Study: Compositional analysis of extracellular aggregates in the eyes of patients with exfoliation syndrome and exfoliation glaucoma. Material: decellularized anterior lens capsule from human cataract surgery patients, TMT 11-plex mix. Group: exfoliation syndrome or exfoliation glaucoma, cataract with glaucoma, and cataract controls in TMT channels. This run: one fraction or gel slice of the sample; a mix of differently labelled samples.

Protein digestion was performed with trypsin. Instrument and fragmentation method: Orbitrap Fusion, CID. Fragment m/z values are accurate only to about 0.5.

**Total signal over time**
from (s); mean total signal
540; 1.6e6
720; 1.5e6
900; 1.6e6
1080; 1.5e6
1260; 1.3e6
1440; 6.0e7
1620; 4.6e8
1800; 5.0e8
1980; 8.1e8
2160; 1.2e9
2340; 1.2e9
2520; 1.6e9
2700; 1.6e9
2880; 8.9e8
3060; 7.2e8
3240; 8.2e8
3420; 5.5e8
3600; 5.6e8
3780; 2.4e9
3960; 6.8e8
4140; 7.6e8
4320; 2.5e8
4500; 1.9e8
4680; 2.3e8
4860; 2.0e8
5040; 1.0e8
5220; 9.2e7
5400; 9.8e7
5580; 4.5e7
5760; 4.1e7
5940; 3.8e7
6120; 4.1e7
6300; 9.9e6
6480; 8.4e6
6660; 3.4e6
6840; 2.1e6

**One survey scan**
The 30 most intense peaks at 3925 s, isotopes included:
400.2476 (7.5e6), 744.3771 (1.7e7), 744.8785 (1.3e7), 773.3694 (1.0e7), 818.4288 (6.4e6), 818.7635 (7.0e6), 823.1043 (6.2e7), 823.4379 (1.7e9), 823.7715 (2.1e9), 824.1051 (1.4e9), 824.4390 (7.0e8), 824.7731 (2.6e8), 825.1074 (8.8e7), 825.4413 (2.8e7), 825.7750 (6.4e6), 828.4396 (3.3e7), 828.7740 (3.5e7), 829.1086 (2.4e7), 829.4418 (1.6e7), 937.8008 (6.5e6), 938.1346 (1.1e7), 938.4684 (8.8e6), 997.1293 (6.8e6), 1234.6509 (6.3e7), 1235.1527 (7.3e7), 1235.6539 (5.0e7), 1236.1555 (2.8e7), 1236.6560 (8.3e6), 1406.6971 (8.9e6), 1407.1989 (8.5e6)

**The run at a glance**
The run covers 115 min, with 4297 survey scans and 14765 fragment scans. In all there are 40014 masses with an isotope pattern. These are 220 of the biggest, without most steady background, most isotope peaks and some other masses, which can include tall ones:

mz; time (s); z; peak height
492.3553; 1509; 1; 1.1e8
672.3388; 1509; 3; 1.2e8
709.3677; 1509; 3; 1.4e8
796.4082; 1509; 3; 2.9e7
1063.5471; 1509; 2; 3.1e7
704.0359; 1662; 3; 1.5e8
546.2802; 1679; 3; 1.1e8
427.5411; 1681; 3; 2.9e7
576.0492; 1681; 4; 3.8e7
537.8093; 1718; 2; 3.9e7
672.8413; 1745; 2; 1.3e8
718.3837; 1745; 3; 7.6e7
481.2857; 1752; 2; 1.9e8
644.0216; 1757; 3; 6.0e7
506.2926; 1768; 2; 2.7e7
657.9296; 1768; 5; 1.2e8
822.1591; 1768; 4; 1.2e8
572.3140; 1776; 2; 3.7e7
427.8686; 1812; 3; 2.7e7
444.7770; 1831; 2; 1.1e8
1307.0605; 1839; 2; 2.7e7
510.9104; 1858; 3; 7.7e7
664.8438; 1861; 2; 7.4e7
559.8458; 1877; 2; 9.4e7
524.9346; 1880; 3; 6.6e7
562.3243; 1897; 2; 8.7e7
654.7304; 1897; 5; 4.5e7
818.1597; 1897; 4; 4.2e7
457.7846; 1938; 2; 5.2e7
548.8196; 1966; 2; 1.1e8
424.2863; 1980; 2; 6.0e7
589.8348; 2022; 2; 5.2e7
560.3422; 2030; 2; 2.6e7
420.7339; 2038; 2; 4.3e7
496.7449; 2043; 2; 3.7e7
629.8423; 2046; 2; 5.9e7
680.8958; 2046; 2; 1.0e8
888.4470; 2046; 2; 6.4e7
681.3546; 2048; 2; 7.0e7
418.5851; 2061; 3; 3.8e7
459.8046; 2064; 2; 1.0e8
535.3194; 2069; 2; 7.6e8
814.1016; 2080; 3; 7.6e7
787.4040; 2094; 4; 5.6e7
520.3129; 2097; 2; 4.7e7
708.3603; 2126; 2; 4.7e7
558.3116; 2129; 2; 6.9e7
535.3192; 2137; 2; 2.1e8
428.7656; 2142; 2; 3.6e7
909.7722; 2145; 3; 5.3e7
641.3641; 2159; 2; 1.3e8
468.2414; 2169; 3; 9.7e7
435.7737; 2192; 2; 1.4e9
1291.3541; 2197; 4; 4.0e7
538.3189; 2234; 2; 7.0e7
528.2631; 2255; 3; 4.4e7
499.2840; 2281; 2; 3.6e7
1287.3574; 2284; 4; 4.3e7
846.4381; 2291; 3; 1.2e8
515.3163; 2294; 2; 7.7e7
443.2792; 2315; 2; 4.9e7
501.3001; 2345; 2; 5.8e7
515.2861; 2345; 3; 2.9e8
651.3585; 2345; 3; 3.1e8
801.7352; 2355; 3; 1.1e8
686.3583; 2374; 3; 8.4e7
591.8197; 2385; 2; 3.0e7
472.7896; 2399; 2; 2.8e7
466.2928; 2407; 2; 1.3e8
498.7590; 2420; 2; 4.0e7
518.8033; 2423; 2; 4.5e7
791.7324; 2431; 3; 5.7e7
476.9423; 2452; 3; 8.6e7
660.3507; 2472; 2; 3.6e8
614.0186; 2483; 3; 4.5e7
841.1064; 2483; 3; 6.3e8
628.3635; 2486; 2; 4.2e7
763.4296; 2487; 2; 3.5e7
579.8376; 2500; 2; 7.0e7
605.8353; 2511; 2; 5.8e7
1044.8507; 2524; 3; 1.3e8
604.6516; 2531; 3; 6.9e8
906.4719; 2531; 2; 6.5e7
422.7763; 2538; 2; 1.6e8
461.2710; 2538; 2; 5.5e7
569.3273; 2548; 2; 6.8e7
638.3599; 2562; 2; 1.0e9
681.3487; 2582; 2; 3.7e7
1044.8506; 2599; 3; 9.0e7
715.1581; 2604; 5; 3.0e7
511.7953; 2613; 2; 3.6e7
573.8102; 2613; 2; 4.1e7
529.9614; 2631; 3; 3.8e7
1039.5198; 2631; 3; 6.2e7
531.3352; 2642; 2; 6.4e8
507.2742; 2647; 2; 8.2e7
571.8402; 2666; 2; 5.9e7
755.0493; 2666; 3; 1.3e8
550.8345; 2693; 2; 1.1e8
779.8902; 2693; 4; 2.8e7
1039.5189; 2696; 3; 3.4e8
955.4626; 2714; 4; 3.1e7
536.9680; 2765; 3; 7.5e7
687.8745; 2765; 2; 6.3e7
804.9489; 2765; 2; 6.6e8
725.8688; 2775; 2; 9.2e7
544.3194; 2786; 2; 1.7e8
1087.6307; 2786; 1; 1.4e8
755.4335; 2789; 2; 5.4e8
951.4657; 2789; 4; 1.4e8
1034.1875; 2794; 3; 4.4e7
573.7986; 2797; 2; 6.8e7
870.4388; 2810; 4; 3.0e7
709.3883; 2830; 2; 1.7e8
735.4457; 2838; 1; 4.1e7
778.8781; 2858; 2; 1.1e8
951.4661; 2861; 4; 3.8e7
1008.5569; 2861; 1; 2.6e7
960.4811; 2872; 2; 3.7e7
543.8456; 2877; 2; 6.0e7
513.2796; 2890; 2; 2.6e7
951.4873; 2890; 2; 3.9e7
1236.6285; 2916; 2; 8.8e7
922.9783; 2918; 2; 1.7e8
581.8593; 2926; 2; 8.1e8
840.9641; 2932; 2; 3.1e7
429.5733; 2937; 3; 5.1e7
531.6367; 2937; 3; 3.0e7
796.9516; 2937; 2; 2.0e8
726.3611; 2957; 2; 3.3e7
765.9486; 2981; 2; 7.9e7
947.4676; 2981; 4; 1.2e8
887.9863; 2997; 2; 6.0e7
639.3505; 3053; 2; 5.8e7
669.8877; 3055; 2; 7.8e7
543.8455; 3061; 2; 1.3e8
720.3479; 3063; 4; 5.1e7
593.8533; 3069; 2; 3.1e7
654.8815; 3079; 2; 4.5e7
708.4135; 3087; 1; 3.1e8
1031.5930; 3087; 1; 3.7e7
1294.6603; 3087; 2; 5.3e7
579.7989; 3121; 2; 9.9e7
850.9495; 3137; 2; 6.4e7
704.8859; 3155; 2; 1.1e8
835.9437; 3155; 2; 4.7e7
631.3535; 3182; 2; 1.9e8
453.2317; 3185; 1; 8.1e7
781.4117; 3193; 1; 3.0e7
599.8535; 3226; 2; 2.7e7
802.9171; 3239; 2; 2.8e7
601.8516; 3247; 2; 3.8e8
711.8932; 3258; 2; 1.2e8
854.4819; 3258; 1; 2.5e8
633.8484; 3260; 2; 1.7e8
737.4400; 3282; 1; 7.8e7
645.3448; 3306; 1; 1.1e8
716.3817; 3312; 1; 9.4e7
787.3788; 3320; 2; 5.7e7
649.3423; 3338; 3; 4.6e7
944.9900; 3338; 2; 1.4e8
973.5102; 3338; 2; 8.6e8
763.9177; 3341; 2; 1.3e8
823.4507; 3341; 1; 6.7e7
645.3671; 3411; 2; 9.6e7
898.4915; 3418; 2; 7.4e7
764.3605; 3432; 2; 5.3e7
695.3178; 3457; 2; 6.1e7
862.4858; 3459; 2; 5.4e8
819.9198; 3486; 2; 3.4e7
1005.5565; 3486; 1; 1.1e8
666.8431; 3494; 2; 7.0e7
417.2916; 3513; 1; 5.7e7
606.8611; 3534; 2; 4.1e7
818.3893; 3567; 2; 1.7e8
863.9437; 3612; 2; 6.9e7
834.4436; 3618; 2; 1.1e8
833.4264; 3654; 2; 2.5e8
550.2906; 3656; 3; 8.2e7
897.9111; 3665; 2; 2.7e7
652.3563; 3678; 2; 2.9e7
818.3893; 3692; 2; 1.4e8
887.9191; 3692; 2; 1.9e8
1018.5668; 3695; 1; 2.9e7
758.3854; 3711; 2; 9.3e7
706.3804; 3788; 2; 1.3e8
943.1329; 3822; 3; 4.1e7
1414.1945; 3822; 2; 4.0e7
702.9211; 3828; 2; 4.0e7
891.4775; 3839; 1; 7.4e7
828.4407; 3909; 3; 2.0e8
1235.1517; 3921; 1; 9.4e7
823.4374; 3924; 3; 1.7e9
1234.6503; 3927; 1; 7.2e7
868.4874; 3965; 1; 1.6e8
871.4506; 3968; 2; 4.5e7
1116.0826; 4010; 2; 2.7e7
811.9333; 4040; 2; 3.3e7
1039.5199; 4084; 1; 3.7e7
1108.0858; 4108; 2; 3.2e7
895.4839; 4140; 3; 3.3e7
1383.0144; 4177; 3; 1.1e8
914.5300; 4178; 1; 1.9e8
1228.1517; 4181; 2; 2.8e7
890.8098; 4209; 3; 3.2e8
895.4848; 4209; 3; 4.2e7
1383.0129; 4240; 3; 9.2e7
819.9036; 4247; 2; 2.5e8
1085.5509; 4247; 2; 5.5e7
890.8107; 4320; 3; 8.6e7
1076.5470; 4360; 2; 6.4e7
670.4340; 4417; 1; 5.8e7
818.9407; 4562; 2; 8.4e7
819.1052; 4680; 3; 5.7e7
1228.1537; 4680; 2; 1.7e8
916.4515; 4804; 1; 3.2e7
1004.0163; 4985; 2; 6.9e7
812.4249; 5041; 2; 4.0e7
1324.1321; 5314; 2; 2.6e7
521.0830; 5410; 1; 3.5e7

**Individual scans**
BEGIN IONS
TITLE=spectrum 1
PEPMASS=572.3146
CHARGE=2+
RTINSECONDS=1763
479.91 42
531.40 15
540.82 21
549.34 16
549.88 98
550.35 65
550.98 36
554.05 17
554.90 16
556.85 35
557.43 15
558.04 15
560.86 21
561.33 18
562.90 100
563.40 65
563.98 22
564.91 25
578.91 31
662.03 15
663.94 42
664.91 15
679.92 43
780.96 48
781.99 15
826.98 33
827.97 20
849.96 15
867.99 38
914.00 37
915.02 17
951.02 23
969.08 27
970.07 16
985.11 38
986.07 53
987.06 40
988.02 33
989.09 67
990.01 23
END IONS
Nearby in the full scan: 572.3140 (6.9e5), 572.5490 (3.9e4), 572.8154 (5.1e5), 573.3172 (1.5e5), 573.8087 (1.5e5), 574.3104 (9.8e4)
Proposed sequence: (+229.16)-SYVTTSTR
Probability correct: 98%
Alternatives: n/a
Source protein: Vimentin (VIM, P08670)
What each peak is: parent-H2O^2 562.90, b5 780.96, b4 679.92, b2 479.91, y6 663.94, b6 867.99, y7 826.98, b3 578.91, b7 969.08, y5 564.91, b7-H2O 951.02, b3-H2O 560.86, y7 13C 827.97, b7 13C 970.07, b4-H2O 662.03, y6 13C 664.91, b5 13C 781.99

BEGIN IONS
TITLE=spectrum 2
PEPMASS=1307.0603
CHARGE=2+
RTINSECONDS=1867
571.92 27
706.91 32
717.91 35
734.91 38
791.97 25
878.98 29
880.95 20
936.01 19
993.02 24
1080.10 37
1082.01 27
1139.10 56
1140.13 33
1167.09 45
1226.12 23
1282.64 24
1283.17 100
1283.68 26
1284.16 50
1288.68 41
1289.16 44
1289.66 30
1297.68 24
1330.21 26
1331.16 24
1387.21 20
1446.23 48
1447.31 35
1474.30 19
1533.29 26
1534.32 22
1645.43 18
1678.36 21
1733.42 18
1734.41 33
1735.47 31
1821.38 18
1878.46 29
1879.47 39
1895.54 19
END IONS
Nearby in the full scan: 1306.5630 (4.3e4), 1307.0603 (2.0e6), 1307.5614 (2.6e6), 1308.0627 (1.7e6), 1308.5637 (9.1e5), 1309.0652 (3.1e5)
Proposed sequence: (+229.16)-GGGGGGYGSGGSSYGSGGGSYGSGGGGGGGR
Probability correct: 99%
Alternatives: n/a
Source protein: Keratin, type II cytoskeletal 1 (KRT1, P04264) (or a close relative), a common contaminant
What each peak is: y17 1283.17, y15 1139.10, y18 1446.23, b13 1167.09, y24 13C 1879.47, b7 734.91, b12 1080.10, y18 13C 1447.31, y10 717.91, y22 1734.41, y15 13C 1140.13, a7 706.91, y22 13C 1735.47, b9 878.98, y24 1878.46, y14 1082.01, b6 571.92, y19 1533.29, b14 1330.21, b8 791.97, parent-H2O^2 1297.68, b11 993.02, b14 13C 1331.16, y16 1226.12, y19 13C 1534.32, b15 1387.21, y11 880.95, b16 1474.30, b10 936.01, b21 1895.54, b19 1645.43, y23 1821.38

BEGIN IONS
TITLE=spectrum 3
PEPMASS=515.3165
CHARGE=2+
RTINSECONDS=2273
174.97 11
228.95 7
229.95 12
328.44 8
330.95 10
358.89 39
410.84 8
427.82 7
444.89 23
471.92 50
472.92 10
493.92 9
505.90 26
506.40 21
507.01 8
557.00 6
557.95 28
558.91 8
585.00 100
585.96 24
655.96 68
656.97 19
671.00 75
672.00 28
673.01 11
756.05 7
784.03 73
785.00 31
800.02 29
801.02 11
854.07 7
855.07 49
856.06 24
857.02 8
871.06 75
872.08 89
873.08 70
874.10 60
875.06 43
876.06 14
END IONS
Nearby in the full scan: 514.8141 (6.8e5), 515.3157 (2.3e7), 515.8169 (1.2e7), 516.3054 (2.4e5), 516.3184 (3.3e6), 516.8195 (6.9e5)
Proposed sequence: (+229.16)-ELIAQAR
Probability correct: 98%
Alternatives: n/a
Source protein: Laminin subunit alpha-5 (LAMA5, O15230)
What each peak is: b3 585.00, y6 671.00, b5 784.03, b4 655.96, b2 471.92, b6 855.07, b1 358.89, b5 13C 785.00, y6 13C 672.00, y5 557.95, parent-H2O^2 505.90, b3 13C 585.96, b6 13C 856.06, y4 444.89, b4 13C 656.97, a1 330.95, b2 13C 472.92, y5 13C 558.91, a5 756.05, y4-NH3 427.82, a3 557.00

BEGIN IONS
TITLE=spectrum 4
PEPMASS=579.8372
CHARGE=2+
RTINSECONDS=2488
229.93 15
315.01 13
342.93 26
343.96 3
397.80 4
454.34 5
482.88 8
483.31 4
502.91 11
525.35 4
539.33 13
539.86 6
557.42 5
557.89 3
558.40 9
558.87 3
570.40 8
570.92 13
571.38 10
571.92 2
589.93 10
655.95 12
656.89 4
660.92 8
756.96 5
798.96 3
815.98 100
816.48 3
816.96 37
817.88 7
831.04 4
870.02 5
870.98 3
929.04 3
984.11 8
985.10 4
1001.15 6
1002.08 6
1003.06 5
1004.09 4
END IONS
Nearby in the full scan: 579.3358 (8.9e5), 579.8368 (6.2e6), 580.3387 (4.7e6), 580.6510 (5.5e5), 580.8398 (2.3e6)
Proposed sequence: (+229.16)-IPSETLNR
Probability correct: 90%
Alternatives: n/a
Source protein: Transforming growth factor-beta-induced protein ig-h3 (TGFBI, Q15582)
What each peak is: y7 815.98, b1 342.93, a1 315.01, b4 655.95, y4 502.91, parent-NH3^2 571.38, parent-H2O^2 570.40, b7 984.11, b6 870.02, b5 756.96, b7 13C 985.10, b4 13C 656.89, b6 13C 870.98, y7-NH3 798.96

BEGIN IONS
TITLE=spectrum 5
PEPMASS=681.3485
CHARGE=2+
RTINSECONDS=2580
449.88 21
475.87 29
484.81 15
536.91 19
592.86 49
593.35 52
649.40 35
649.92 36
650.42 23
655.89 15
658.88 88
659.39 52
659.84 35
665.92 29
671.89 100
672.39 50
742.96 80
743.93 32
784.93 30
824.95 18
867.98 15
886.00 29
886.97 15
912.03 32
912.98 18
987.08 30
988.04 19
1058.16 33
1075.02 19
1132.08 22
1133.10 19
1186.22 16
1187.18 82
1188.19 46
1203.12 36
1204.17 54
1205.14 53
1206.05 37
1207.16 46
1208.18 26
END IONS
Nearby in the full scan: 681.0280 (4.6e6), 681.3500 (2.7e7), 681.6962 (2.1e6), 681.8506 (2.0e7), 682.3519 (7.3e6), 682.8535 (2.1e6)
Proposed sequence: (+229.16)-GYSFTTTAER
Probability correct: 99%
Alternatives: n/a
Source protein: Actin, cytoplasmic 2 (ACTG1, P63261) (or a close relative)
What each peak is: parent-H2O^2 671.89, b9 1187.18, b9 13C 1188.19, b8 1058.16, y8 912.03, b5 784.93, b7 987.08, b4-H2O 665.92, b6 886.00, y4 475.87, b2 449.88, b3 536.91, b7 13C 988.04, y9 1075.02, y7 824.95, y8 13C 912.98, a4 655.89, b6 13C 886.97, b6-H2O 867.98

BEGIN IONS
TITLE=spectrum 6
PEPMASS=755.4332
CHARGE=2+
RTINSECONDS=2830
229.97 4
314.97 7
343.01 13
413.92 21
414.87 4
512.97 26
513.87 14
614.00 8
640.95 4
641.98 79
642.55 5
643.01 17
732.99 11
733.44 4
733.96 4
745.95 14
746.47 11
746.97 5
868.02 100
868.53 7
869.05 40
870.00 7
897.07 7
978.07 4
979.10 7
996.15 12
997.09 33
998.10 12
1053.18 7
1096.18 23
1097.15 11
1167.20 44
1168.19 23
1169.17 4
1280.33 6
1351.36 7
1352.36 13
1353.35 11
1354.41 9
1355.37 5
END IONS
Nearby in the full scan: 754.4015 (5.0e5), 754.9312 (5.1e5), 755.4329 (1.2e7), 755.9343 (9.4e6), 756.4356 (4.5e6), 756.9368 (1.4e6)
Proposed sequence: (+229.16)-IAVQ(+0.98)PGTVGPQGR
Probability correct: 85%
Alternatives: other 15%
Source protein: Collagen alpha-2(IV) chain (COL4A2, P08572)
What each peak is: y9 868.02, b4 641.98, y12 1167.20, y10 997.09, b3 512.97, y12 13C 1168.19, y11 1096.18, b2 413.92, parent-H2O^2 745.95, b1 343.01, b8 996.15, y10 13C 998.10, y11 13C 1097.15, a4 614.00, a1 314.97, b7 897.07, b9 1053.18, b2 13C 414.87

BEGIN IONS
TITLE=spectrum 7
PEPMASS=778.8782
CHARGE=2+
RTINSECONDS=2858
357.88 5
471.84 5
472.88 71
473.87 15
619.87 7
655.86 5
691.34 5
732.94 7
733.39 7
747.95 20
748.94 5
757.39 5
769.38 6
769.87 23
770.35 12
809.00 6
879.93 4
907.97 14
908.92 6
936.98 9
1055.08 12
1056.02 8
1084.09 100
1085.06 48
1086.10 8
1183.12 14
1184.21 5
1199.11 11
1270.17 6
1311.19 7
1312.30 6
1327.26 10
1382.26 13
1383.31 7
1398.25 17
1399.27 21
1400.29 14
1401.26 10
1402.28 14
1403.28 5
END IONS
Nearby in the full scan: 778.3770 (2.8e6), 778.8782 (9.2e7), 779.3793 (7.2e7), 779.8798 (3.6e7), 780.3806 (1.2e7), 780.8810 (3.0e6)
Proposed sequence: (+229.16)-GADFQC(+57.02)FQQAR
Probability correct: 99%
Alternatives: n/a
Source protein: Collagen alpha-1(XVIII) chain (COL18A1, P39060)
What each peak is: y8 1084.09, b3 472.88, y8 13C 1085.06, b5 747.95, b3 13C 473.87, b8 1183.12, b6 907.97, b10 1382.26, b7 1055.08, y9 1199.11, y7 936.98, b7 13C 1056.02, b10 13C 1383.31, b4 619.87, b9 1311.19, y6 809.00, y10 1270.17, b6 13C 908.92, b9 13C 1312.30, b2 357.88, b5 13C 748.94, b8 13C 1184.21

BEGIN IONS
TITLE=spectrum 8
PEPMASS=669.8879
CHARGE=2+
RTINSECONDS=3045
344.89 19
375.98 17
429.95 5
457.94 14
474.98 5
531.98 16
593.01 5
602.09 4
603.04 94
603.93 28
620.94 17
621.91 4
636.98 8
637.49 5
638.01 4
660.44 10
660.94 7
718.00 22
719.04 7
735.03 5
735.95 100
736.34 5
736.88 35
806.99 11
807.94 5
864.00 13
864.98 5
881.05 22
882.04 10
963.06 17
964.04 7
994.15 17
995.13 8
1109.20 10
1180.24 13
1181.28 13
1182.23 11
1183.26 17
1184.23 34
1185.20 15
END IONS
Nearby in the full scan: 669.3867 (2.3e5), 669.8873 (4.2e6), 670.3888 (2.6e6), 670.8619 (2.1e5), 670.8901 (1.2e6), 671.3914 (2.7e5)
Proposed sequence: (+229.16)-DLYDAGVK(+229.16)
Probability correct: 99%
Alternatives: n/a
Source protein: Annexin A2 (ANXA2, P07355) (or a close relative)
What each peak is: b4 735.95, y4 603.04, y4 13C 603.93, y5 718.00, y6 881.05, b1 344.89, y1 375.98, b3 620.94, y7 994.15, b7 963.06, y3 531.98, b2 457.94, b6 864.00, b5 806.99, parent-H2O^2 660.44, y6 13C 882.04, y7 13C 995.13, y5 13C 719.04, b7 13C 964.04, a3 593.01, b6 13C 864.98, b5 13C 807.94, y2 474.98, a2 429.95, b3 13C 621.91

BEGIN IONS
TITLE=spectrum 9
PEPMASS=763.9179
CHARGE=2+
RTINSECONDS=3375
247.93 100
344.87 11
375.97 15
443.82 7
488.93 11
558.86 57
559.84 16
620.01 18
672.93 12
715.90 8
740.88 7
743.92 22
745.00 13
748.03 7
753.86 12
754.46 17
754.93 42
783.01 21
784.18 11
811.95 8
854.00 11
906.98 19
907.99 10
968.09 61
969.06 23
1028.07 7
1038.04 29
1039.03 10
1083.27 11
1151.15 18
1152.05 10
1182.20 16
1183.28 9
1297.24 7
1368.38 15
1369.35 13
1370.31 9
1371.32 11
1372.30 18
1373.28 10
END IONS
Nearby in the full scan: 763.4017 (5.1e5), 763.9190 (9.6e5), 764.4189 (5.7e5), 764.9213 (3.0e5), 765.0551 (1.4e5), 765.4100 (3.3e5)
Proposed sequence: (+229.16)-DVDNAYMIK(+229.16)
Probability correct: 99%
Alternatives: n/a
Source protein: Keratin, type II cytoskeletal 2 epidermal (KRT2, P35908) (or a close relative), a common contaminant
What each peak is: y6 968.09, b3 558.86, parent-H2O^2 754.93, b7 1038.04, y6 13C 969.06, b5 743.92, y4 783.01, b6 906.98, y3 620.01, b8 1151.15, b3 13C 559.84, y8 1182.20, y1 375.97, b5 13C 745.00, b4 672.93, y5 854.00, b1 344.87, y2 488.93, y7 1083.27, y4 13C 784.18, b8 13C 1152.05, b6 13C 907.99, b7 13C 1039.03, y8 13C 1183.28, a5 715.90, b2 443.82

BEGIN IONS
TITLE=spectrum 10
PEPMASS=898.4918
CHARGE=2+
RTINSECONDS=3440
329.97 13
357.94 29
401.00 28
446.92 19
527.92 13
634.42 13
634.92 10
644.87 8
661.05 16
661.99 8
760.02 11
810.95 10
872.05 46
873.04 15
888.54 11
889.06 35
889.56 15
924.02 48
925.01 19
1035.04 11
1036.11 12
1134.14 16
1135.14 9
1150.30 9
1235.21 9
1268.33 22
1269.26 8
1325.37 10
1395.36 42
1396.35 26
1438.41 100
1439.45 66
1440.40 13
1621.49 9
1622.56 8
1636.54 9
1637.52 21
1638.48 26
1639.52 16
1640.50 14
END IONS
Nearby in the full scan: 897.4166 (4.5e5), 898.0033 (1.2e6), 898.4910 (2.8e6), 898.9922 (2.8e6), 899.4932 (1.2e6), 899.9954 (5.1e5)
Proposed sequence: (+229.16)-GAP(+15.99)GP(+15.99)P(+15.99)GLP(+15.99)GSVDLLR
Probability correct: 40%
Alternatives: other 60%
Source protein: Collagen alpha-4(IV) chain (COL4A4, P53420), if the peptide is right
What each peak is: y14 1438.41, y14 13C 1439.45, b8 924.02, y8 872.05, b13 1395.36, parent-H2O^2 889.06, b2 357.94, y3 401.00, b13 13C 1396.35, y12 1268.33, b8 13C 925.01, y8 13C 873.04, a2 329.97, y12^2 634.42, b4 527.92, y13 1325.37, b15 1621.49, y12 13C 1269.26, b15 13C 1622.56

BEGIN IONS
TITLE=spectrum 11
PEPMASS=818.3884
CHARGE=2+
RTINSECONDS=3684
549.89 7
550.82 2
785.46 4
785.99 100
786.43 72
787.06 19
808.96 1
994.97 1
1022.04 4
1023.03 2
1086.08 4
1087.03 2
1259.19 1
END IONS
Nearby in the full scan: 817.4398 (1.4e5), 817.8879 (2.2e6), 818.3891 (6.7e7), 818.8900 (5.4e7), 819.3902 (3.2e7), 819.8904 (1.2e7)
Proposed sequence: (+229.16)-M(+15.99)YTGLC(+57.02)N(+0.98)FVER
Probability correct: 65%
Alternatives: other 35%
Source protein: Metalloproteinase inhibitor 3 (TIMP3, P35625), if the peptide is right
What each peak is: y4 549.89, b7 1086.08, b7 13C 1087.03, y4 13C 550.82

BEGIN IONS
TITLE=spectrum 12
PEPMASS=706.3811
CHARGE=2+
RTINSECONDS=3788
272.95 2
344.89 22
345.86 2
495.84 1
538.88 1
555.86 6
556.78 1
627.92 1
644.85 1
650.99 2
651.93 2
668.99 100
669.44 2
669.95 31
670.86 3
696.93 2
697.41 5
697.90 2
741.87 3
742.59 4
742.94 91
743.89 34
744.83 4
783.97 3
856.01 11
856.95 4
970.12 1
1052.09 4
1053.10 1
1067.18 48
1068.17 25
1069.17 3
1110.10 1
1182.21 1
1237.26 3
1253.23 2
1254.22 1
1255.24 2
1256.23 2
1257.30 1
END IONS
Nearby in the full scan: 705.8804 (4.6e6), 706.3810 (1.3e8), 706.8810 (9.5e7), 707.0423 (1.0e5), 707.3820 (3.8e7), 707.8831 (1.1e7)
Proposed sequence: (+229.16)-DPWDLPVGQR
Probability correct: 99%
Alternatives: n/a
Source protein: Carbohydrate sulfotransferase 14 (CHST14, Q8NCH0)
What each peak is: y6 668.99, b4 742.94, y9 1067.18, b4 13C 743.89, y9 13C 1068.17, b1 344.89, b5 856.01, y5 555.86, b5 13C 856.95, b7 1052.09, y7 783.97, b9 1237.26, y6-H2O 650.99, b7 13C 1053.10, y5 13C 556.78

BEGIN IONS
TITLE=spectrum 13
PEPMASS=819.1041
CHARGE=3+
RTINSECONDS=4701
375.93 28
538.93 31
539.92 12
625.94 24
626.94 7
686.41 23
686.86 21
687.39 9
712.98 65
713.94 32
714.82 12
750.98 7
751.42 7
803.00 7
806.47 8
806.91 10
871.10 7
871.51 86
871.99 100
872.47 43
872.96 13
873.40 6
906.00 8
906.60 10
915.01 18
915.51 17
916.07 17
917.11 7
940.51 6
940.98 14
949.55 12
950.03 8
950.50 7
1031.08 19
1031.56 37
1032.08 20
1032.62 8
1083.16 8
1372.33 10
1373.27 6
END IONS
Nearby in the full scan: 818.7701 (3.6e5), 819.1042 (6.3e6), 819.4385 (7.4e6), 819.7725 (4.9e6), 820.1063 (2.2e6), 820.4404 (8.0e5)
Proposed sequence: (+229.16)-ELTTEIDNNIEQISSYK(+229.16)
Probability correct: 99%
Alternatives: n/a
Source protein: Keratin, type I cytoskeletal 10 (KRT10, P13645) (or a close relative), a common contaminant
What each peak is: b13^2 871.99, y4 712.98, y4 13C 713.94, y2 538.93, y1 375.93, y3 625.94, b10^2 686.41, b7 1031.08, b14^2 915.01, y2 13C 539.92, b15-H2O^2 949.55, b10 1372.33, y7 1083.16, b14-H2O^2 906.00, y3 13C 626.94, b11^2 751.42, b5 803.00, b10 13C 1373.27

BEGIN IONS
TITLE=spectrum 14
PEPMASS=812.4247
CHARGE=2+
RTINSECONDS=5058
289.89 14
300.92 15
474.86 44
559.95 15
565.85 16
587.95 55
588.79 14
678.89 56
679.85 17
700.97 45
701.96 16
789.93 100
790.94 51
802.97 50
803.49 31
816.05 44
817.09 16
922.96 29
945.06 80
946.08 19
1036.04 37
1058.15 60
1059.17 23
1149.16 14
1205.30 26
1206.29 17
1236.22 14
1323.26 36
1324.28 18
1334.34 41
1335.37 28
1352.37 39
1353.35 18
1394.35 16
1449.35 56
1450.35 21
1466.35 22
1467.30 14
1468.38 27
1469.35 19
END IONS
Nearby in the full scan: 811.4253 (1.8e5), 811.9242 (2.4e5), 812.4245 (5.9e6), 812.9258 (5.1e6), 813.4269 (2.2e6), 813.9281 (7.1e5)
Proposed sequence: (+229.16)-ASSIIDELFQ(+0.98)DR
Probability correct: 98%
Alternatives: n/a
Source protein: Clusterin (CLU, P10909)
What each peak is: b7 945.06, b8 1058.15, y5 678.89, b11 1449.35, b4 587.95, parent-H2O^2 802.97, b5 700.97, b6 816.05, b3 474.86, b10 1334.34, y8 1036.04, y11 1323.26, y7 922.96, b10 13C 1335.37, b9 1205.30, b8 13C 1059.17, b11 13C 1450.35, b7 13C 946.08, y11 13C 1324.28, b9 13C 1206.29, y5 13C 679.85, y4 565.85, b5 13C 701.96, b6 13C 817.09, a4 559.95, b1 300.92, y2 289.89, y9 1149.16, b4 13C 588.79, y10 1236.22

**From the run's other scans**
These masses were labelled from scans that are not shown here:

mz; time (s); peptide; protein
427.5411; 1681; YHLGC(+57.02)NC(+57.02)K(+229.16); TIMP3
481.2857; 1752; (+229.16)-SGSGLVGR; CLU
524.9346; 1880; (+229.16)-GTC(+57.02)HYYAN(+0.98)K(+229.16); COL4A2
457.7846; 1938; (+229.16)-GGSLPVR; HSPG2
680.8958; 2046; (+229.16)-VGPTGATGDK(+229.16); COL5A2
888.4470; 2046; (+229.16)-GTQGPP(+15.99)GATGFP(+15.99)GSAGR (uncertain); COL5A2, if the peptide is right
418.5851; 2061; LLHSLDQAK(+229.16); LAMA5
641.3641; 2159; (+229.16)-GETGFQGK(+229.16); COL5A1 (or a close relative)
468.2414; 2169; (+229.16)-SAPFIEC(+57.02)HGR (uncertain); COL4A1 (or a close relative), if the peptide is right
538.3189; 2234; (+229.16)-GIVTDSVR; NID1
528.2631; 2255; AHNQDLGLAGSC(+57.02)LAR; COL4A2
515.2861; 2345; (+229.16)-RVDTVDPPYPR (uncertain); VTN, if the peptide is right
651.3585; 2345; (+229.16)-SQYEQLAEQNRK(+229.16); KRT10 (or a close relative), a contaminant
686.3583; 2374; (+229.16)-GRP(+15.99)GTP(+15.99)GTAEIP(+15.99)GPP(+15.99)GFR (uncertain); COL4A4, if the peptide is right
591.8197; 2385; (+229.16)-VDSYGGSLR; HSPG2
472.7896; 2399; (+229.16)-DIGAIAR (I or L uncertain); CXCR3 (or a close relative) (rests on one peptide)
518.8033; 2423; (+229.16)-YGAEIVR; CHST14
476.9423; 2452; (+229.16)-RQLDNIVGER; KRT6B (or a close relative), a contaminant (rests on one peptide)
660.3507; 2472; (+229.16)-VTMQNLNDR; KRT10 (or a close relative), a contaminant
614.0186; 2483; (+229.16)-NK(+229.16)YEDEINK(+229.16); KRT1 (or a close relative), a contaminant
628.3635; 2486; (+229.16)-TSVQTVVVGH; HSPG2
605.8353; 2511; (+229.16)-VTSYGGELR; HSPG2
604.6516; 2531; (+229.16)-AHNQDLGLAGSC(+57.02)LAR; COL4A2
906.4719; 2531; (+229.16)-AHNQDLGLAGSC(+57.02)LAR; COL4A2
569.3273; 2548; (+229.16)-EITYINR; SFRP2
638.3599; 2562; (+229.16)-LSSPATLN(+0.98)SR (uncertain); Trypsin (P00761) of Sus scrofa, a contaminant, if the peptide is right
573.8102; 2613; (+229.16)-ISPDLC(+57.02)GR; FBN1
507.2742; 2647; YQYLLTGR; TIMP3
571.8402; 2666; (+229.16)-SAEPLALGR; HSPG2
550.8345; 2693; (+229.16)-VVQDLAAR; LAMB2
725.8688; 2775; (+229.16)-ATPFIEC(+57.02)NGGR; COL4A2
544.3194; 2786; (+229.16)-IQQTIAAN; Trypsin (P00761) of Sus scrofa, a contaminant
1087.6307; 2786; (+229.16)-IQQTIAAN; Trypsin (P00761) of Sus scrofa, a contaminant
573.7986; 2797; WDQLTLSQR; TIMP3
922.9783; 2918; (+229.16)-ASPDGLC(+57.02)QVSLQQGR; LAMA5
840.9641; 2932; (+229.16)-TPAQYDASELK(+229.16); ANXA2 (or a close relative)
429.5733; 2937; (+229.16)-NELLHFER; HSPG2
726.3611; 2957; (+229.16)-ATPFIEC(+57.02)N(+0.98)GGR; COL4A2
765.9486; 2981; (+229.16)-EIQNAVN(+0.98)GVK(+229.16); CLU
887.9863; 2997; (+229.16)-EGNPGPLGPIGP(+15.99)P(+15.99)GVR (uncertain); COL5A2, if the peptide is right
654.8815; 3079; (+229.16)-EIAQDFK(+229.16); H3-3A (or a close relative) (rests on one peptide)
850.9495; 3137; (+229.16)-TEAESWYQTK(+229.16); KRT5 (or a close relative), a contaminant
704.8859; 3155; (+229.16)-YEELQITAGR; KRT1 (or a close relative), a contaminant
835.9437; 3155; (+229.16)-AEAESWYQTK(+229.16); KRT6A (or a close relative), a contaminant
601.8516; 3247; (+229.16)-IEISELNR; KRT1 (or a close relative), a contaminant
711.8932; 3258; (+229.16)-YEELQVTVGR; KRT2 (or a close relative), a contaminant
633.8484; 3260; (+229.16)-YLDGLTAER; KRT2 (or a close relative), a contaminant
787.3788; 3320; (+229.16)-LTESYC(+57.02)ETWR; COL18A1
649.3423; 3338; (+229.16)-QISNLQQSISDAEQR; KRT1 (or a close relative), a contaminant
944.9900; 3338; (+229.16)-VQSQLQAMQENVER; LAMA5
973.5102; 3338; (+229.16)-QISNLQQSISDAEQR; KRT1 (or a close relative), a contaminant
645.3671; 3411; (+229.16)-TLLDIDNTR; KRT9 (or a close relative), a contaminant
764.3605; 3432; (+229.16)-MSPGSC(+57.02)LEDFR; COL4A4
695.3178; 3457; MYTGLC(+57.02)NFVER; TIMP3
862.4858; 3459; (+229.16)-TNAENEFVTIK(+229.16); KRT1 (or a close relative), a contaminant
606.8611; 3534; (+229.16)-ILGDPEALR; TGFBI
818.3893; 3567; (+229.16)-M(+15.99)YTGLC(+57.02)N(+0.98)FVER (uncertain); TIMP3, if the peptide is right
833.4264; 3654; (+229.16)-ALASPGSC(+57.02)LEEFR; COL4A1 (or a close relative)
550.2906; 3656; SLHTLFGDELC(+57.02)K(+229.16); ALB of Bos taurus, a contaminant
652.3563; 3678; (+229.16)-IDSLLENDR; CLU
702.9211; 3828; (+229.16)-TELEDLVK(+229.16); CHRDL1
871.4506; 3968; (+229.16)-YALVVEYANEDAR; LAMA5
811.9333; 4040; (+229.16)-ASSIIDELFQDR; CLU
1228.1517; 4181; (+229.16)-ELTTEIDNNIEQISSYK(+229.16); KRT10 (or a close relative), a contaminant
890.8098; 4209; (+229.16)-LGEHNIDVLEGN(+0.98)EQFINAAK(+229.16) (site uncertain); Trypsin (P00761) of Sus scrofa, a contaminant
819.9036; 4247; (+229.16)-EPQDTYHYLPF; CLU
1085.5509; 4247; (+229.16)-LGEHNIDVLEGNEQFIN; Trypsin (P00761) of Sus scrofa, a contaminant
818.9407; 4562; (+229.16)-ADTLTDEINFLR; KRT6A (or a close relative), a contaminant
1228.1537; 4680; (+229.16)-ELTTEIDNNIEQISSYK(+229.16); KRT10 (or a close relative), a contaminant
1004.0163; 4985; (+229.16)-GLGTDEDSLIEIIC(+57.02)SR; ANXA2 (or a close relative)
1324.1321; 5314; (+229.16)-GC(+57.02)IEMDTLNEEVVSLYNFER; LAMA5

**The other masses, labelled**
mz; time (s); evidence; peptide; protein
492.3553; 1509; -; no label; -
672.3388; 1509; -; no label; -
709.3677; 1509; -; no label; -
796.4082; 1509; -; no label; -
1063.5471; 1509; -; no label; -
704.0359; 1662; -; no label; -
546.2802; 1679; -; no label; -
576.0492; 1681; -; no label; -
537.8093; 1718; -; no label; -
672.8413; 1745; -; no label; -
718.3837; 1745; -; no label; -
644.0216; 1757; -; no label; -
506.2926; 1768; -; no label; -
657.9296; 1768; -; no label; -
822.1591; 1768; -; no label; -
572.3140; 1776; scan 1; (+229.16)-SYVTTSTR; VIM
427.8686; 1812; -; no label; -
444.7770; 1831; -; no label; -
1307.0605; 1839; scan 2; (+229.16)-GGGGGGYGSGGSSYGSGGGSYGSGGGGGGGR; KRT1 (or a close relative), a contaminant
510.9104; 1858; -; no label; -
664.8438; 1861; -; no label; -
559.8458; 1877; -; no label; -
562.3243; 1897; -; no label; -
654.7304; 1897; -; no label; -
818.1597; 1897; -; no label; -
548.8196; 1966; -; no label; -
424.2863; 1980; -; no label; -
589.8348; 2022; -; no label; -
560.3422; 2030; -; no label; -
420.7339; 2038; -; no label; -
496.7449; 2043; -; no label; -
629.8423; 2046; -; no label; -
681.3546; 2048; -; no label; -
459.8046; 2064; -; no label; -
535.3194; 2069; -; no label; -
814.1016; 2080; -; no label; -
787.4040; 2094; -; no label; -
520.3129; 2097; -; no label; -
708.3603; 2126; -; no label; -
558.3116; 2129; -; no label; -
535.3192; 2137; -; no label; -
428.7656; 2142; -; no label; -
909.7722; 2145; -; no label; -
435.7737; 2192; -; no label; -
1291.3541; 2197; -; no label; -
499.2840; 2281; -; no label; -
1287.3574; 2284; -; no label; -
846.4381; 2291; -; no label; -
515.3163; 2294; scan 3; (+229.16)-ELIAQAR; LAMA5
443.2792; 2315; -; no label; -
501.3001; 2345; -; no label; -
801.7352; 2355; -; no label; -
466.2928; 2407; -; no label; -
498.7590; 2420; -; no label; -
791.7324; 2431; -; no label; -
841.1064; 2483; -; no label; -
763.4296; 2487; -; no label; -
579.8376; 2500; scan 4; (+229.16)-IPSETLNR; TGFBI
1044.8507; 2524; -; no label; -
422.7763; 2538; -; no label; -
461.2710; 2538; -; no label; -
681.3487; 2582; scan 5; (+229.16)-GYSFTTTAER; ACTG1 (or a close relative)
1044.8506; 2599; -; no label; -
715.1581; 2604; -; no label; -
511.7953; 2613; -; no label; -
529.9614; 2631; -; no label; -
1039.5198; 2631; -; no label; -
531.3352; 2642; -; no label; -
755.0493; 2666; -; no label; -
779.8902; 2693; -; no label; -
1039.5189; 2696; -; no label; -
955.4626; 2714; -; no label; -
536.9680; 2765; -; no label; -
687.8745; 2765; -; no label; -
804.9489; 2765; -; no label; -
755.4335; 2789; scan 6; (+229.16)-IAVQ(+0.98)PGTVGPQGR; COL4A2
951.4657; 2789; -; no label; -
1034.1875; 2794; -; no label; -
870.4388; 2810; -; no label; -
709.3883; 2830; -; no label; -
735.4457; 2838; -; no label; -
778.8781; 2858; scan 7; (+229.16)-GADFQC(+57.02)FQQAR; COL18A1
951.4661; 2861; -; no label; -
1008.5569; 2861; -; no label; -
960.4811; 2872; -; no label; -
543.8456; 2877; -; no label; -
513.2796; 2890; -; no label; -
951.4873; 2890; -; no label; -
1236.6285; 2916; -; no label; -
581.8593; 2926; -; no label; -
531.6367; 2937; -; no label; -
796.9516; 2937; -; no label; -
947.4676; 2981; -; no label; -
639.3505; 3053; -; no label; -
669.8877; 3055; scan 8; (+229.16)-DLYDAGVK(+229.16); ANXA2 (or a close relative)
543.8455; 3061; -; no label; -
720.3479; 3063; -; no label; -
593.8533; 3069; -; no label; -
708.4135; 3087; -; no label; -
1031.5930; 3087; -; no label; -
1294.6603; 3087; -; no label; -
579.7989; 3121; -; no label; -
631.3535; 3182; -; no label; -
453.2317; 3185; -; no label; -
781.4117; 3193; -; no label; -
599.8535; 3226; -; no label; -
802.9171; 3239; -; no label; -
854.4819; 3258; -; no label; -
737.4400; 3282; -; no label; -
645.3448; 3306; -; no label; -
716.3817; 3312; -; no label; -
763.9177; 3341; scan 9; (+229.16)-DVDNAYMIK(+229.16); KRT2 (or a close relative), a contaminant
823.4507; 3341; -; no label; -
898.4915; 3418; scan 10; (+229.16)-GAP(+15.99)GP(+15.99)P(+15.99)GLP(+15.99)GSVDLLR (only a guess); COL4A4, if the peptide is right
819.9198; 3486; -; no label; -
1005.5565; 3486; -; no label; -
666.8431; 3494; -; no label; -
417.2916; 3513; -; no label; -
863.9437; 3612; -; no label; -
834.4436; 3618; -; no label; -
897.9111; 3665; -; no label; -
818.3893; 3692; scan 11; (+229.16)-M(+15.99)YTGLC(+57.02)N(+0.98)FVER (uncertain); TIMP3, if the peptide is right
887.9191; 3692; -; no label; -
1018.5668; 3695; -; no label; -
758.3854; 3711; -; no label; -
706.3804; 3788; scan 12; (+229.16)-DPWDLPVGQR; CHST14
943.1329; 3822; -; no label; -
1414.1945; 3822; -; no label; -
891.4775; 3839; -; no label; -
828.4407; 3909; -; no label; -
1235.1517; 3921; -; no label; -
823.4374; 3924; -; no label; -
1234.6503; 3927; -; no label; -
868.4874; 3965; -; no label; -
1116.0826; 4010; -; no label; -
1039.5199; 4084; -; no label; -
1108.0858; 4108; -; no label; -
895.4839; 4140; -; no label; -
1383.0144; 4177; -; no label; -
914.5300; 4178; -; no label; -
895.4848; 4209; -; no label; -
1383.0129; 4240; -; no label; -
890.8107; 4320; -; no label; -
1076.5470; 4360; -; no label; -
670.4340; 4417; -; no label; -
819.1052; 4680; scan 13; (+229.16)-ELTTEIDNNIEQISSYK(+229.16); KRT10 (or a close relative), a contaminant
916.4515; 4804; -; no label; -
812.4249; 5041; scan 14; (+229.16)-ASSIIDELFQ(+0.98)DR; CLU
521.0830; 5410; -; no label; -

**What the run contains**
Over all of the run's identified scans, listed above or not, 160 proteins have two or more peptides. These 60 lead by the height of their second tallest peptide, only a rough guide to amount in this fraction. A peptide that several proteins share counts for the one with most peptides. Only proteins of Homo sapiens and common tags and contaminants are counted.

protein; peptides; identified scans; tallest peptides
Collagen alpha-2(IV) chain (COL4A2, P08572); 39; 111; 6.9e8 5.4e8 9.2e7
Keratin, type II cytoskeletal 1 (KRT1, P04264), a common contaminant; 42; 88; 8.6e8 5.4e8 3.8e8
Keratin, type I cytoskeletal 10 (KRT10, P13645), a common contaminant; 31; 72; 3.6e8 3.4e8 3.1e8
Trypsin (P00761, Sus scrofa), a common contaminant; 8; 48; 1.0e9 3.2e8 1.7e8
Clusterin (CLU, P10909); 21; 79; 2.5e8 1.9e8 1.0e8
Laminin subunit alpha-5 (LAMA5, O15230); 53; 107; 1.7e8 1.4e8 7.7e7
Keratin, type II cytoskeletal 2 epidermal (KRT2, P35908), a common contaminant; 23; 50; 1.7e8 1.3e8 1.2e8
Collagen alpha-1(IV) chain (COL4A1, P02462); 15; 31; 2.5e8 9.7e7 5.4e7
Metalloproteinase inhibitor 3 (TIMP3, P35625); 15; 47; 1.7e8 8.2e7 6.8e7
Collagen alpha-4(IV) chain (COL4A4, P53420); 22; 49; 8.4e7 7.4e7 5.3e7
Collagen alpha-1(XVIII) chain (COL18A1, P39060); 6; 15; 1.1e8 7.4e7 5.7e7
Annexin A2 (ANXA2, P07355); 10; 21; 7.8e7 6.9e7 3.1e7
Collagen alpha-2(V) chain (COL5A2, P05997); 6; 16; 1.0e8 6.4e7 6.0e7
Collagen alpha-1(V) chain (COL5A1, P20908); 6; 14; 1.3e8 5.9e7 4.4e6
Basement membrane-specific heparan sulfate proteoglycan core protein (HSPG2, P98160); 45; 68; 5.9e7 5.8e7 5.2e7
Keratin, type II cytoskeletal 6A (KRT6A, P02538) (or a close relative), a common contaminant; 7; 12; 8.4e7 4.7e7 9.4e6
Carbohydrate sulfotransferase 14 (CHST14, Q8NCH0); 15; 44; 1.3e8 4.5e7 2.2e7
Transforming growth factor-beta-induced protein ig-h3 (TGFBI, Q15582); 5; 8; 7.0e7 4.1e7 2.8e6
Keratin, type I cytoskeletal 9 (KRT9, P35527), a common contaminant; 23; 44; 9.6e7 2.9e7 5.9e6
Laminin subunit beta-2 (LAMB2, P55268); 29; 46; 1.1e8 2.3e7 2.0e7
C-X-C motif chemokine 14 (CXCL14, O95715); 3; 6; 2.2e7 2.1e7 1.1e6
Nidogen-1 (NID1, P14543); 19; 31; 7.0e7 2.0e7 1.7e7
Keratin, type II cytoskeletal 5 (KRT5, P13647), a common contaminant; 9; 11; 6.4e7 1.9e7 1.0e7
Fibrillin-1 (FBN1, P35555); 18; 26; 4.1e7 1.5e7 1.1e7
Actin, cytoplasmic 2 (ACTG1, P63261) (or a close relative); 2; 4; 3.7e7 1.5e7
Collagen alpha-3(IV) chain (COL4A3, Q01955); 12; 20; 2.3e7 1.4e7 1.2e7
Vitronectin (VTN, P04004); 9; 19; 2.9e8 1.2e7 8.4e6
Collagen alpha-5(IV) chain (COL4A5, P29400); 3; 6; 1.6e7 1.2e7 5.1e5
Laminin subunit gamma-1 (LAMC1, P11047); 25; 48; 1.5e7 1.1e7 4.9e6
Agrin (AGRN, O00468); 9; 12; 1.5e7 1.1e7 8.4e6
Vimentin (VIM, P08670); 7; 10; 3.7e7 9.2e6 6.9e6
Nidogen-2 (NID2, Q14112); 8; 8; 1.2e7 8.8e6 5.4e6
Fibulin-7 (FBLN7, Q53RD9); 4; 7; 8.5e6 7.4e6 3.5e5
Chondroadherin-like protein (CHADL, Q6NUI6); 5; 9; 8.2e6 7.1e6 3.4e6
Serum amyloid P-component (APCS, P02743); 2; 2; 9.4e6 7.1e6
Keratin, type I cytoskeletal 14 (KRT14, P02533), a common contaminant; 13; 19; 2.3e7 6.2e6 3.3e6
Albumin (ALB, P02769, Bos taurus), a common contaminant; 24; 35; 8.2e7 6.1e6 3.0e6
ADAMTS-like protein 5 (ADAMTSL5, Q6ZMM2); 10; 22; 1.7e7 6.1e6 3.9e6
Galactose-3-O-sulfotransferase 3 (GAL3ST3, Q96A11); 6; 7; 9.1e6 6.0e6 1.9e6
Papilin (PAPLN, O95428); 16; 27; 1.4e7 5.8e6 1.6e6
Retinol-binding protein 3 (RBP3, P10745); 7; 12; 1.1e7 5.5e6 4.9e6
Desmoplakin (DSP, P15924); 17; 19; 5.7e6 5.0e6 4.7e6
Somatomedin-B and thrombospondin type-1 domain-containing protein (SBSPON, Q8IVN8); 2; 2; 7.5e6 4.5e6
C-type lectin domain family 18 member A (CLEC18A, A5D8T8) (or a close relative); 5; 8; 5.4e6 4.3e6 8.3e5
Keratin, type II cytoskeletal 1b (KRT77, Q7Z794), a common contaminant; 3; 3; 7.9e6 4.3e6 0
Histone H2B type 1-D (H2BC5, P58876) (or a close relative); 2; 2; 4.0e6 3.9e6
L-lactate dehydrogenase A chain (LDHA, P00338); 3; 3; 1.0e7 3.7e6 4.1e4
Arginase-1 (ARG1, P05089); 2; 2; 3.6e6 3.6e6
Apolipoprotein E (APOE, P02649); 16; 20; 6.7e6 3.5e6 2.5e6
Gamma-crystallin S (CRYGS, P22914); 3; 4; 7.5e6 3.5e6 3.5e5
Laminin subunit beta-1 (LAMB1, P07942); 11; 14; 5.3e6 3.4e6 2.6e6
Secreted frizzled-related protein 2 (SFRP2, Q96HF1); 4; 4; 6.8e7 3.1e6 2.6e5
Apolipoprotein D (APOD, P05090); 3; 6; 1.1e7 3.0e6 2.0e6
Neuroblast differentiation-associated protein AHNAK (AHNAK, Q09666); 13; 16; 3.2e6 2.9e6 1.7e6
Keratin, type I cytoskeletal 16 (KRT16, P08779), a common contaminant; 5; 6; 7.9e6 2.9e6 2.5e6
Pyruvate kinase PKM (PKM, P14618); 4; 5; 3.0e6 2.9e6 5.2e5
Serine protease 56 (PRSS56, P0CW18); 4; 6; 8.4e6 2.6e6 2.5e6
Keratin, type I cytoskeletal 17 (KRT17, Q04695), a common contaminant; 4; 6; 2.2e7 2.6e6 2.0e6
Prelamin-A/C (LMNA, P02545); 5; 5; 2.8e6 2.4e6 3.0e5
Basal cell adhesion molecule (BCAM, P50895); 2; 2; 4.3e6 2.4e6

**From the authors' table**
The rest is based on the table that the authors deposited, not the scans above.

== Proteins of human anterior lens capsule from cataract patients without exfoliation [1-269 of 539] ==

These anterior lens capsule flaps were removed by capsulorhexis during routine cataract surgery in patients without exfoliation syndrome. Adherent epithelial cells were removed with deoxycholate before analysis, so the material is essentially the lens basement membrane.

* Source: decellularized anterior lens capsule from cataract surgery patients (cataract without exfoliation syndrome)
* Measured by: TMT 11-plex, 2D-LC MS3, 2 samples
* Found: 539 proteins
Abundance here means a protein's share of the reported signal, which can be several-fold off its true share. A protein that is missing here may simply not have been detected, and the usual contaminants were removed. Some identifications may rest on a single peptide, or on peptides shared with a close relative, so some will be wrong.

1. TIMP3 [P35625]  24%
2. CXCL14 [O95715]  11%
3. COL4A2 [P08572]  9.4%
4. CLU [P10909]  6.2%
5. COL4A4 [P53420]  5.3%
6. COL4A1 [P02462]  4.8%
7. LAMA5 [O15230]  2.4%
8. VTN [P04004]  2.3%
9. LAMB2 [P55268]  2.3%
10. LAMC1 [P11047]  2%
11. COL4A3 [Q01955]  2%
12. CHST14 [Q8NCH0]  1.5%
13. NID1 [P14543]  1.5%
14. HSPG2 [P98160]  1.4%
15. APOE [P02649]  1.2%
16. COL5A1 [P20908]  0.97%
17. MGAT1 [P26572]  0.9%
18. COL18A1 [P39060]  0.78%
19. PAPLN [O95428]  0.76%
20. TGFBI [Q15582]  0.72%
21. COL5A2 [P05997]  0.68%
22. OPTC [Q9UBM4]  0.61%
23. CHRDL1 [Q9BU40]  0.61%
24. ALB [P02768]  0.6%
25. PRELP [P51888]  0.55%
26. CRYAB [P02511]  0.52%
27. CPA6 [Q8N4T0]  0.51%
28. CLEC18A [A5D8T8]  0.5%
29. ADAMTSL5 [Q6ZMM2]  0.47%
30. CHADL [Q6NUI6]  0.46%
31. PTGDS [P41222]  0.44%
32. LAMB1 [P07942]  0.34%
33. COL4A5 [P29400]  0.32%
34. COL4A6 [Q14031]  0.3%
35. PRSS56 [P0CW18]  0.28%
36. HTRA1 [Q92743]  0.28%
37. DIPK2A [Q8NDZ4]  0.28%
38. NID2 [Q14112]  0.27%
39. GAL3ST3 [Q96A11]  0.27%
40. GPX3 [P22352]  0.24%
41. LGI1 [O95970]  0.23%
42. PPM1L [Q5SGD2]  0.23%
43. ANXA2 [P07355]  0.22%
44. RBP3 [P10745]  0.21%
45. DSP [P15924]  0.21%
46. MFGE8 [Q08431]  0.21%
47. GAPDH [P04406]  0.19%
48. GPNMB [Q14956]  0.18%
49. H4C1 [P62805]  0.18%
50. APCS [P02743]  0.17%
51. AGRN [O00468]  0.17%
52. SEMA3B [Q13214]  0.16%
53. LIPC [P11150]  0.16%
54. TFPI2 [P48307]  0.15%
55. GANAB [Q14697]  0.14%
56. ADAMTS5 [Q9UNA0]  0.14%
57. FBN1 [P35555]  0.13%
58. LRIT1 [Q9P2V4]  0.11%
59. CEMIP [Q8WUJ3]  0.098%
60. LOXL1 [Q08397]  0.096%
61. LGI4 [Q8N135]  0.096%
62. H3-3A [P84243]  0.095%
63. CTSF [Q9UBX1]  0.095%
64. AHNAK [Q09666]  0.094%
65. VIM [P08670]  0.093%
66. S100A9 [P06702]  0.091%
67. OAF [Q86UD1]  0.087%
68. ENO1 [P06733]  0.087%
69. PRSS23 [O95084]  0.086%
70. C4B [P0C0L5]  0.086%
71. FBLN7 [Q53RD9]  0.081%
72. CHST7 [Q9NS84]  0.081%
73. GALC [P54803]  0.08%
74. DIPK1B [Q5VUD6]  0.08%
75. LYZ [P61626]  0.078%
76. METRN [Q9UJH8]  0.078%
77. B3GALT1 [Q9Y5Z6]  0.078%
78. CNTNAP1 [P78357]  0.074%
79. ANXA1 [P04083]  0.073%
80. TKT [P29401]  0.072%
81. WNT10A [Q9GZT5]  0.071%
82. SEMA3F [Q13275]  0.07%
83. CHST12 [Q9NRB3]  0.068%
84. ITIH5 [Q86UX2]  0.066%
85. FRZB [Q92765]  0.066%
86. OLFML3 [Q9NRN5]  0.065%
87. DIPK1C [Q0P6D2]  0.065%
88. SERPINE2 [P07093]  0.062%
89. LMNA [P02545]  0.062%
90. CXCL12 [P48061]  0.062%
91. PRSS35 [Q8N3Z0]  0.058%
92. METRNL [Q641Q3]  0.058%
93. JUP [P14923]  0.058%
94. ALDOA [P04075]  0.054%
95. S100A8 [P05109]  0.052%
96. WNT6 [Q9Y6F9]  0.052%
97. SFRP2 [Q96HF1]  0.052%
98. EEF1A1 [P68104]  0.049%
99. LTF [P02788]  0.048%
100. WSCD1 [Q658N2]  0.046%
101. CPZ [Q66K79]  0.046%
102. LGALS1 [P09382]  0.045%
103. SCUBE3 [Q8IX30]  0.044%
104. MEST [Q5EB52]  0.044%
105. CTSD [P07339]  0.044%
106. THSD4 [Q6ZMP0]  0.044%
107. WNT2B [Q93097]  0.042%
108. IL17D [Q8TAD2]  0.042%
109. FBLN1 [P23142]  0.042%
110. SEMA3G [Q9NS98]  0.042%
111. ACTC1 [P68032]  0.039%
112. PLOD1 [Q02809]  0.039%
113. H1-4 [P10412]  0.038%
114. APOD [P05090]  0.037%
115. SFRP1 [Q8N474]  0.034%
116. PKM [P14618]  0.034%
117. LEFTY2 [O00292]  0.033%
118. MFAP2 [P55001]  0.033%
119. TINAGL1 [Q9GZM7]  0.033%
120. GBA1 [P04062]  0.033%
121. CTSB [P07858]  0.032%
122. AHSG [P02765]  0.031%
123. TPP1 [O14773]  0.031%
124. NQO1 [P15559]  0.031%
125. GSN [P06396]  0.03%
126. PGK1 [P00558]  0.03%
127. LTBP2 [Q14767]  0.029%
128. VEGFB [P49765]  0.029%
129. SEMA3C [Q99985]  0.029%
130. HEXB [P07686]  0.029%
131. GAL3ST4 [Q96RP7]  0.029%
132. S100A4 [P26447]  0.027%
133. WNT7B [P56706]  0.027%
134. GDF11 [O95390]  0.027%
135. FRAS1 [Q86XX4]  0.027%
136. SFRP5 [Q5T4F7]  0.027%
137. PLA2G2A [P14555]  0.026%
138. UBB [P0CG47]  0.026%
139. HBA1 [P69905]  0.026%
140. IGHG1 [P01857]  0.026%
141. BCAM [P50895]  0.025%
142. EMILIN1 [Q9Y6C2]  0.025%
143. ACTB [P60709]  0.025%
144. TNFRSF11B [O00300]  0.024%
145. CONT_071 – (M34225) cytokeratin 8  0.024%
146. CRYBB2 [P43320]  0.024%
147. PRDX2 [P32119]  0.024%
148. BLMH [Q13867]  0.024%
149. WSCD2 [Q2TBF2]  0.024%
150. PPIA [P62937]  0.024%
151. PCSK5 [Q92824]  0.023%
152. HSPB1 [P04792]  0.023%
153. CRYAA [P02489]  0.023%
154. OLFM3 [Q96PB7]  0.023%
155. LOXL4 [Q96JB6]  0.022%
156. B3GALT6 [Q96L58]  0.022%
157. AZGP1 [P25311]  0.022%
158. RNASE4 [P34096]  0.021%
159. LFNG [Q8NES3]  0.021%
160. PRDX1 [Q06830]  0.021%
161. ITM2B [Q9Y287]  0.021%
162. ITM2C [Q9NQX7]  0.02%
163. A2ML1 [A8K2U0]  0.02%
164. HS6ST1 [O60243]  0.02%
165. GXYLT2 [A0PJZ3]  0.019%
166. SBSPON [Q8IVN8]  0.019%
167. WNT7A [O00755]  0.019%
168. FUT3 [P21217]  0.019%
169. CTSH [P09668]  0.019%
170. APOC1 [P02654]  0.019%
171. SERPINC1 [P01008]  0.019%
172. CRY2 [Q49AN0]  0.019%
173. FKRP [Q9H9S5]  0.019%
174. ANXA6 [P08133]  0.019%
175. CDH1 [P12830]  0.019%
176. RS1 [O15537]  0.018%
177. ARG1 [P05089]  0.018%
178. GSDMA [Q96QA5]  0.018%
179. WNT5A [P41221]  0.018%
180. LTBP1 [Q14766]  0.018%
181. ITIH4 [Q14624]  0.018%
182. RAC1 [P63000]  0.018%
183. PCSK6 [P29122]  0.017%
184. GALNT10 [Q86SR1]  0.017%
185. HS3ST1 [O14792]  0.017%
186. A2M [P01023]  0.017%
187. PDGFB [P01127]  0.017%
188. HP [P00738]  0.017%
189. LDHA [P00338]  0.017%
190. PRG4 [Q92954]  0.016%
191. F5 [P12259]  0.016%
192. CHRD [Q9H2X0]  0.016%
193. APRT [P07741]  0.016%
194. CCDC3 [Q9BQI4]  0.016%
195. GDF15 [Q99988]  0.015%
196. MAN1A1 [P33908]  0.015%
197. F2 [P00734]  0.015%
198. FN1 [P02751]  0.015%
199. ADAMTS16 [Q8TE57]  0.015%
200. TNFSF13 [O75888]  0.015%
201. GLA [P06280]  0.015%
202. PGD [P52209]  0.015%
203. LOXL2 [Q9Y4K0]  0.014%
204. FABP5 [Q01469]  0.014%
205. ITIH2 [P19823]  0.014%
206. CTSA [P10619]  0.014%
207. SOSTDC1 [Q6X4U4]  0.014%
208. MUCL1 [Q96DR8]  0.014%
209. SPOCK3 [Q9BQ16]  0.013%
210. FJX1 [Q86VR8]  0.013%
211. PMEL [P40967]  0.013%
212. IGLL5 [B9A064]  0.013%
213. HBB [P68871]  0.013%
214. ARF3 [P61204]  0.013%
215. SERPINA1 [P01009]  0.013%
216. ARSI [Q5FYB1]  0.013%
217. TSKU [Q8WUA8]  0.013%
218. LGALS7 [P47929]  0.013%
219. WIF1 [Q9Y5W5]  0.013%
220. HSPA1A [P0DMV8]  0.013%
221. HNRNPC [P07910]  0.013%
222. C17orf58 [Q2M2W7]  0.012%
223. RAB4B [P61018]  0.012%
224. CPXM2 [Q8N436]  0.012%
225. PKP1 [Q13835]  0.012%
226. CTSZ [Q9UBR2]  0.012%
227. TXN [P10599]  0.012%
228. F9 [P00740]  0.012%
229. H2BC11 [P06899]  0.011%
230. TTR [P02766]  0.011%
231. LTBP3 [Q9NS15]  0.011%
232. SPARCL1 [Q14515]  0.011%
233. QSOX1 [O00391]  0.011%
234. ATP1A1 [P05023]  0.011%
235. MAMDC2 [Q7Z304]  0.011%
236. GOLGA3 [Q08378]  0.011%
237. DCT [P40126]  0.011%
238. PRCP [P42785]  0.011%
239. GAS6 [Q14393]  0.01%
240. APP [P05067]  0.01%
241. IGFBP7 [Q16270]  0.01%
242. SERPINF1 [P36955]  0.01%
243. CAT [P04040]  0.01%
244. TOR1B [O14657]  0.0099%
245. COL11A2 [P13942]  0.0099%
246. MMP28 [Q9H239]  0.0099%
247. CRYGS [P22914]  0.0099%
248. IGFALS [P35858]  0.0098%
249. PCOLCE2 [Q9UKZ9]  0.0097%
250. IGFBP5 [P24593]  0.0097%
251. HMCN1 [Q96RW7]  0.0095%
252. VWA1 [Q6PCB0]  0.0094%
253. COL26A1 [Q96A83]  0.0093%
254. FGA [P02671]  0.0092%
255. C3 [P01024]  0.0091%
256. FUCA2 [Q9BTY2]  0.0086%
257. GLB1 [P16278]  0.0086%
258. VIT [Q6UXI7]  0.0086%
259. VIL1 [P09327]  0.0085%
260. TIMP1 [P01033]  0.0085%
261. IGHA1 [P01876]  0.0084%
262. VDAC2 [P45880]  0.0084%
263. AMBP [P02760]  0.0083%
264. RAB1B [Q9H0U4]  0.0083%
265. LRRN2 [O75325]  0.0083%
266. COL5A3 [P25940]  0.0082%
267. CBR1 [P16152]  0.0081%
268. CRTAC1 [Q9NQ79]  0.008%
269. CD9 [P21926]  0.008%

TIMP3, the chemokine CXCL14 and the collagen IV chains lead the list, followed by laminins, nidogen and perlecan, as expected for a basement membrane. Small amounts of albumin and alpha-crystallin B likely come from aqueous humor and residual lens cells.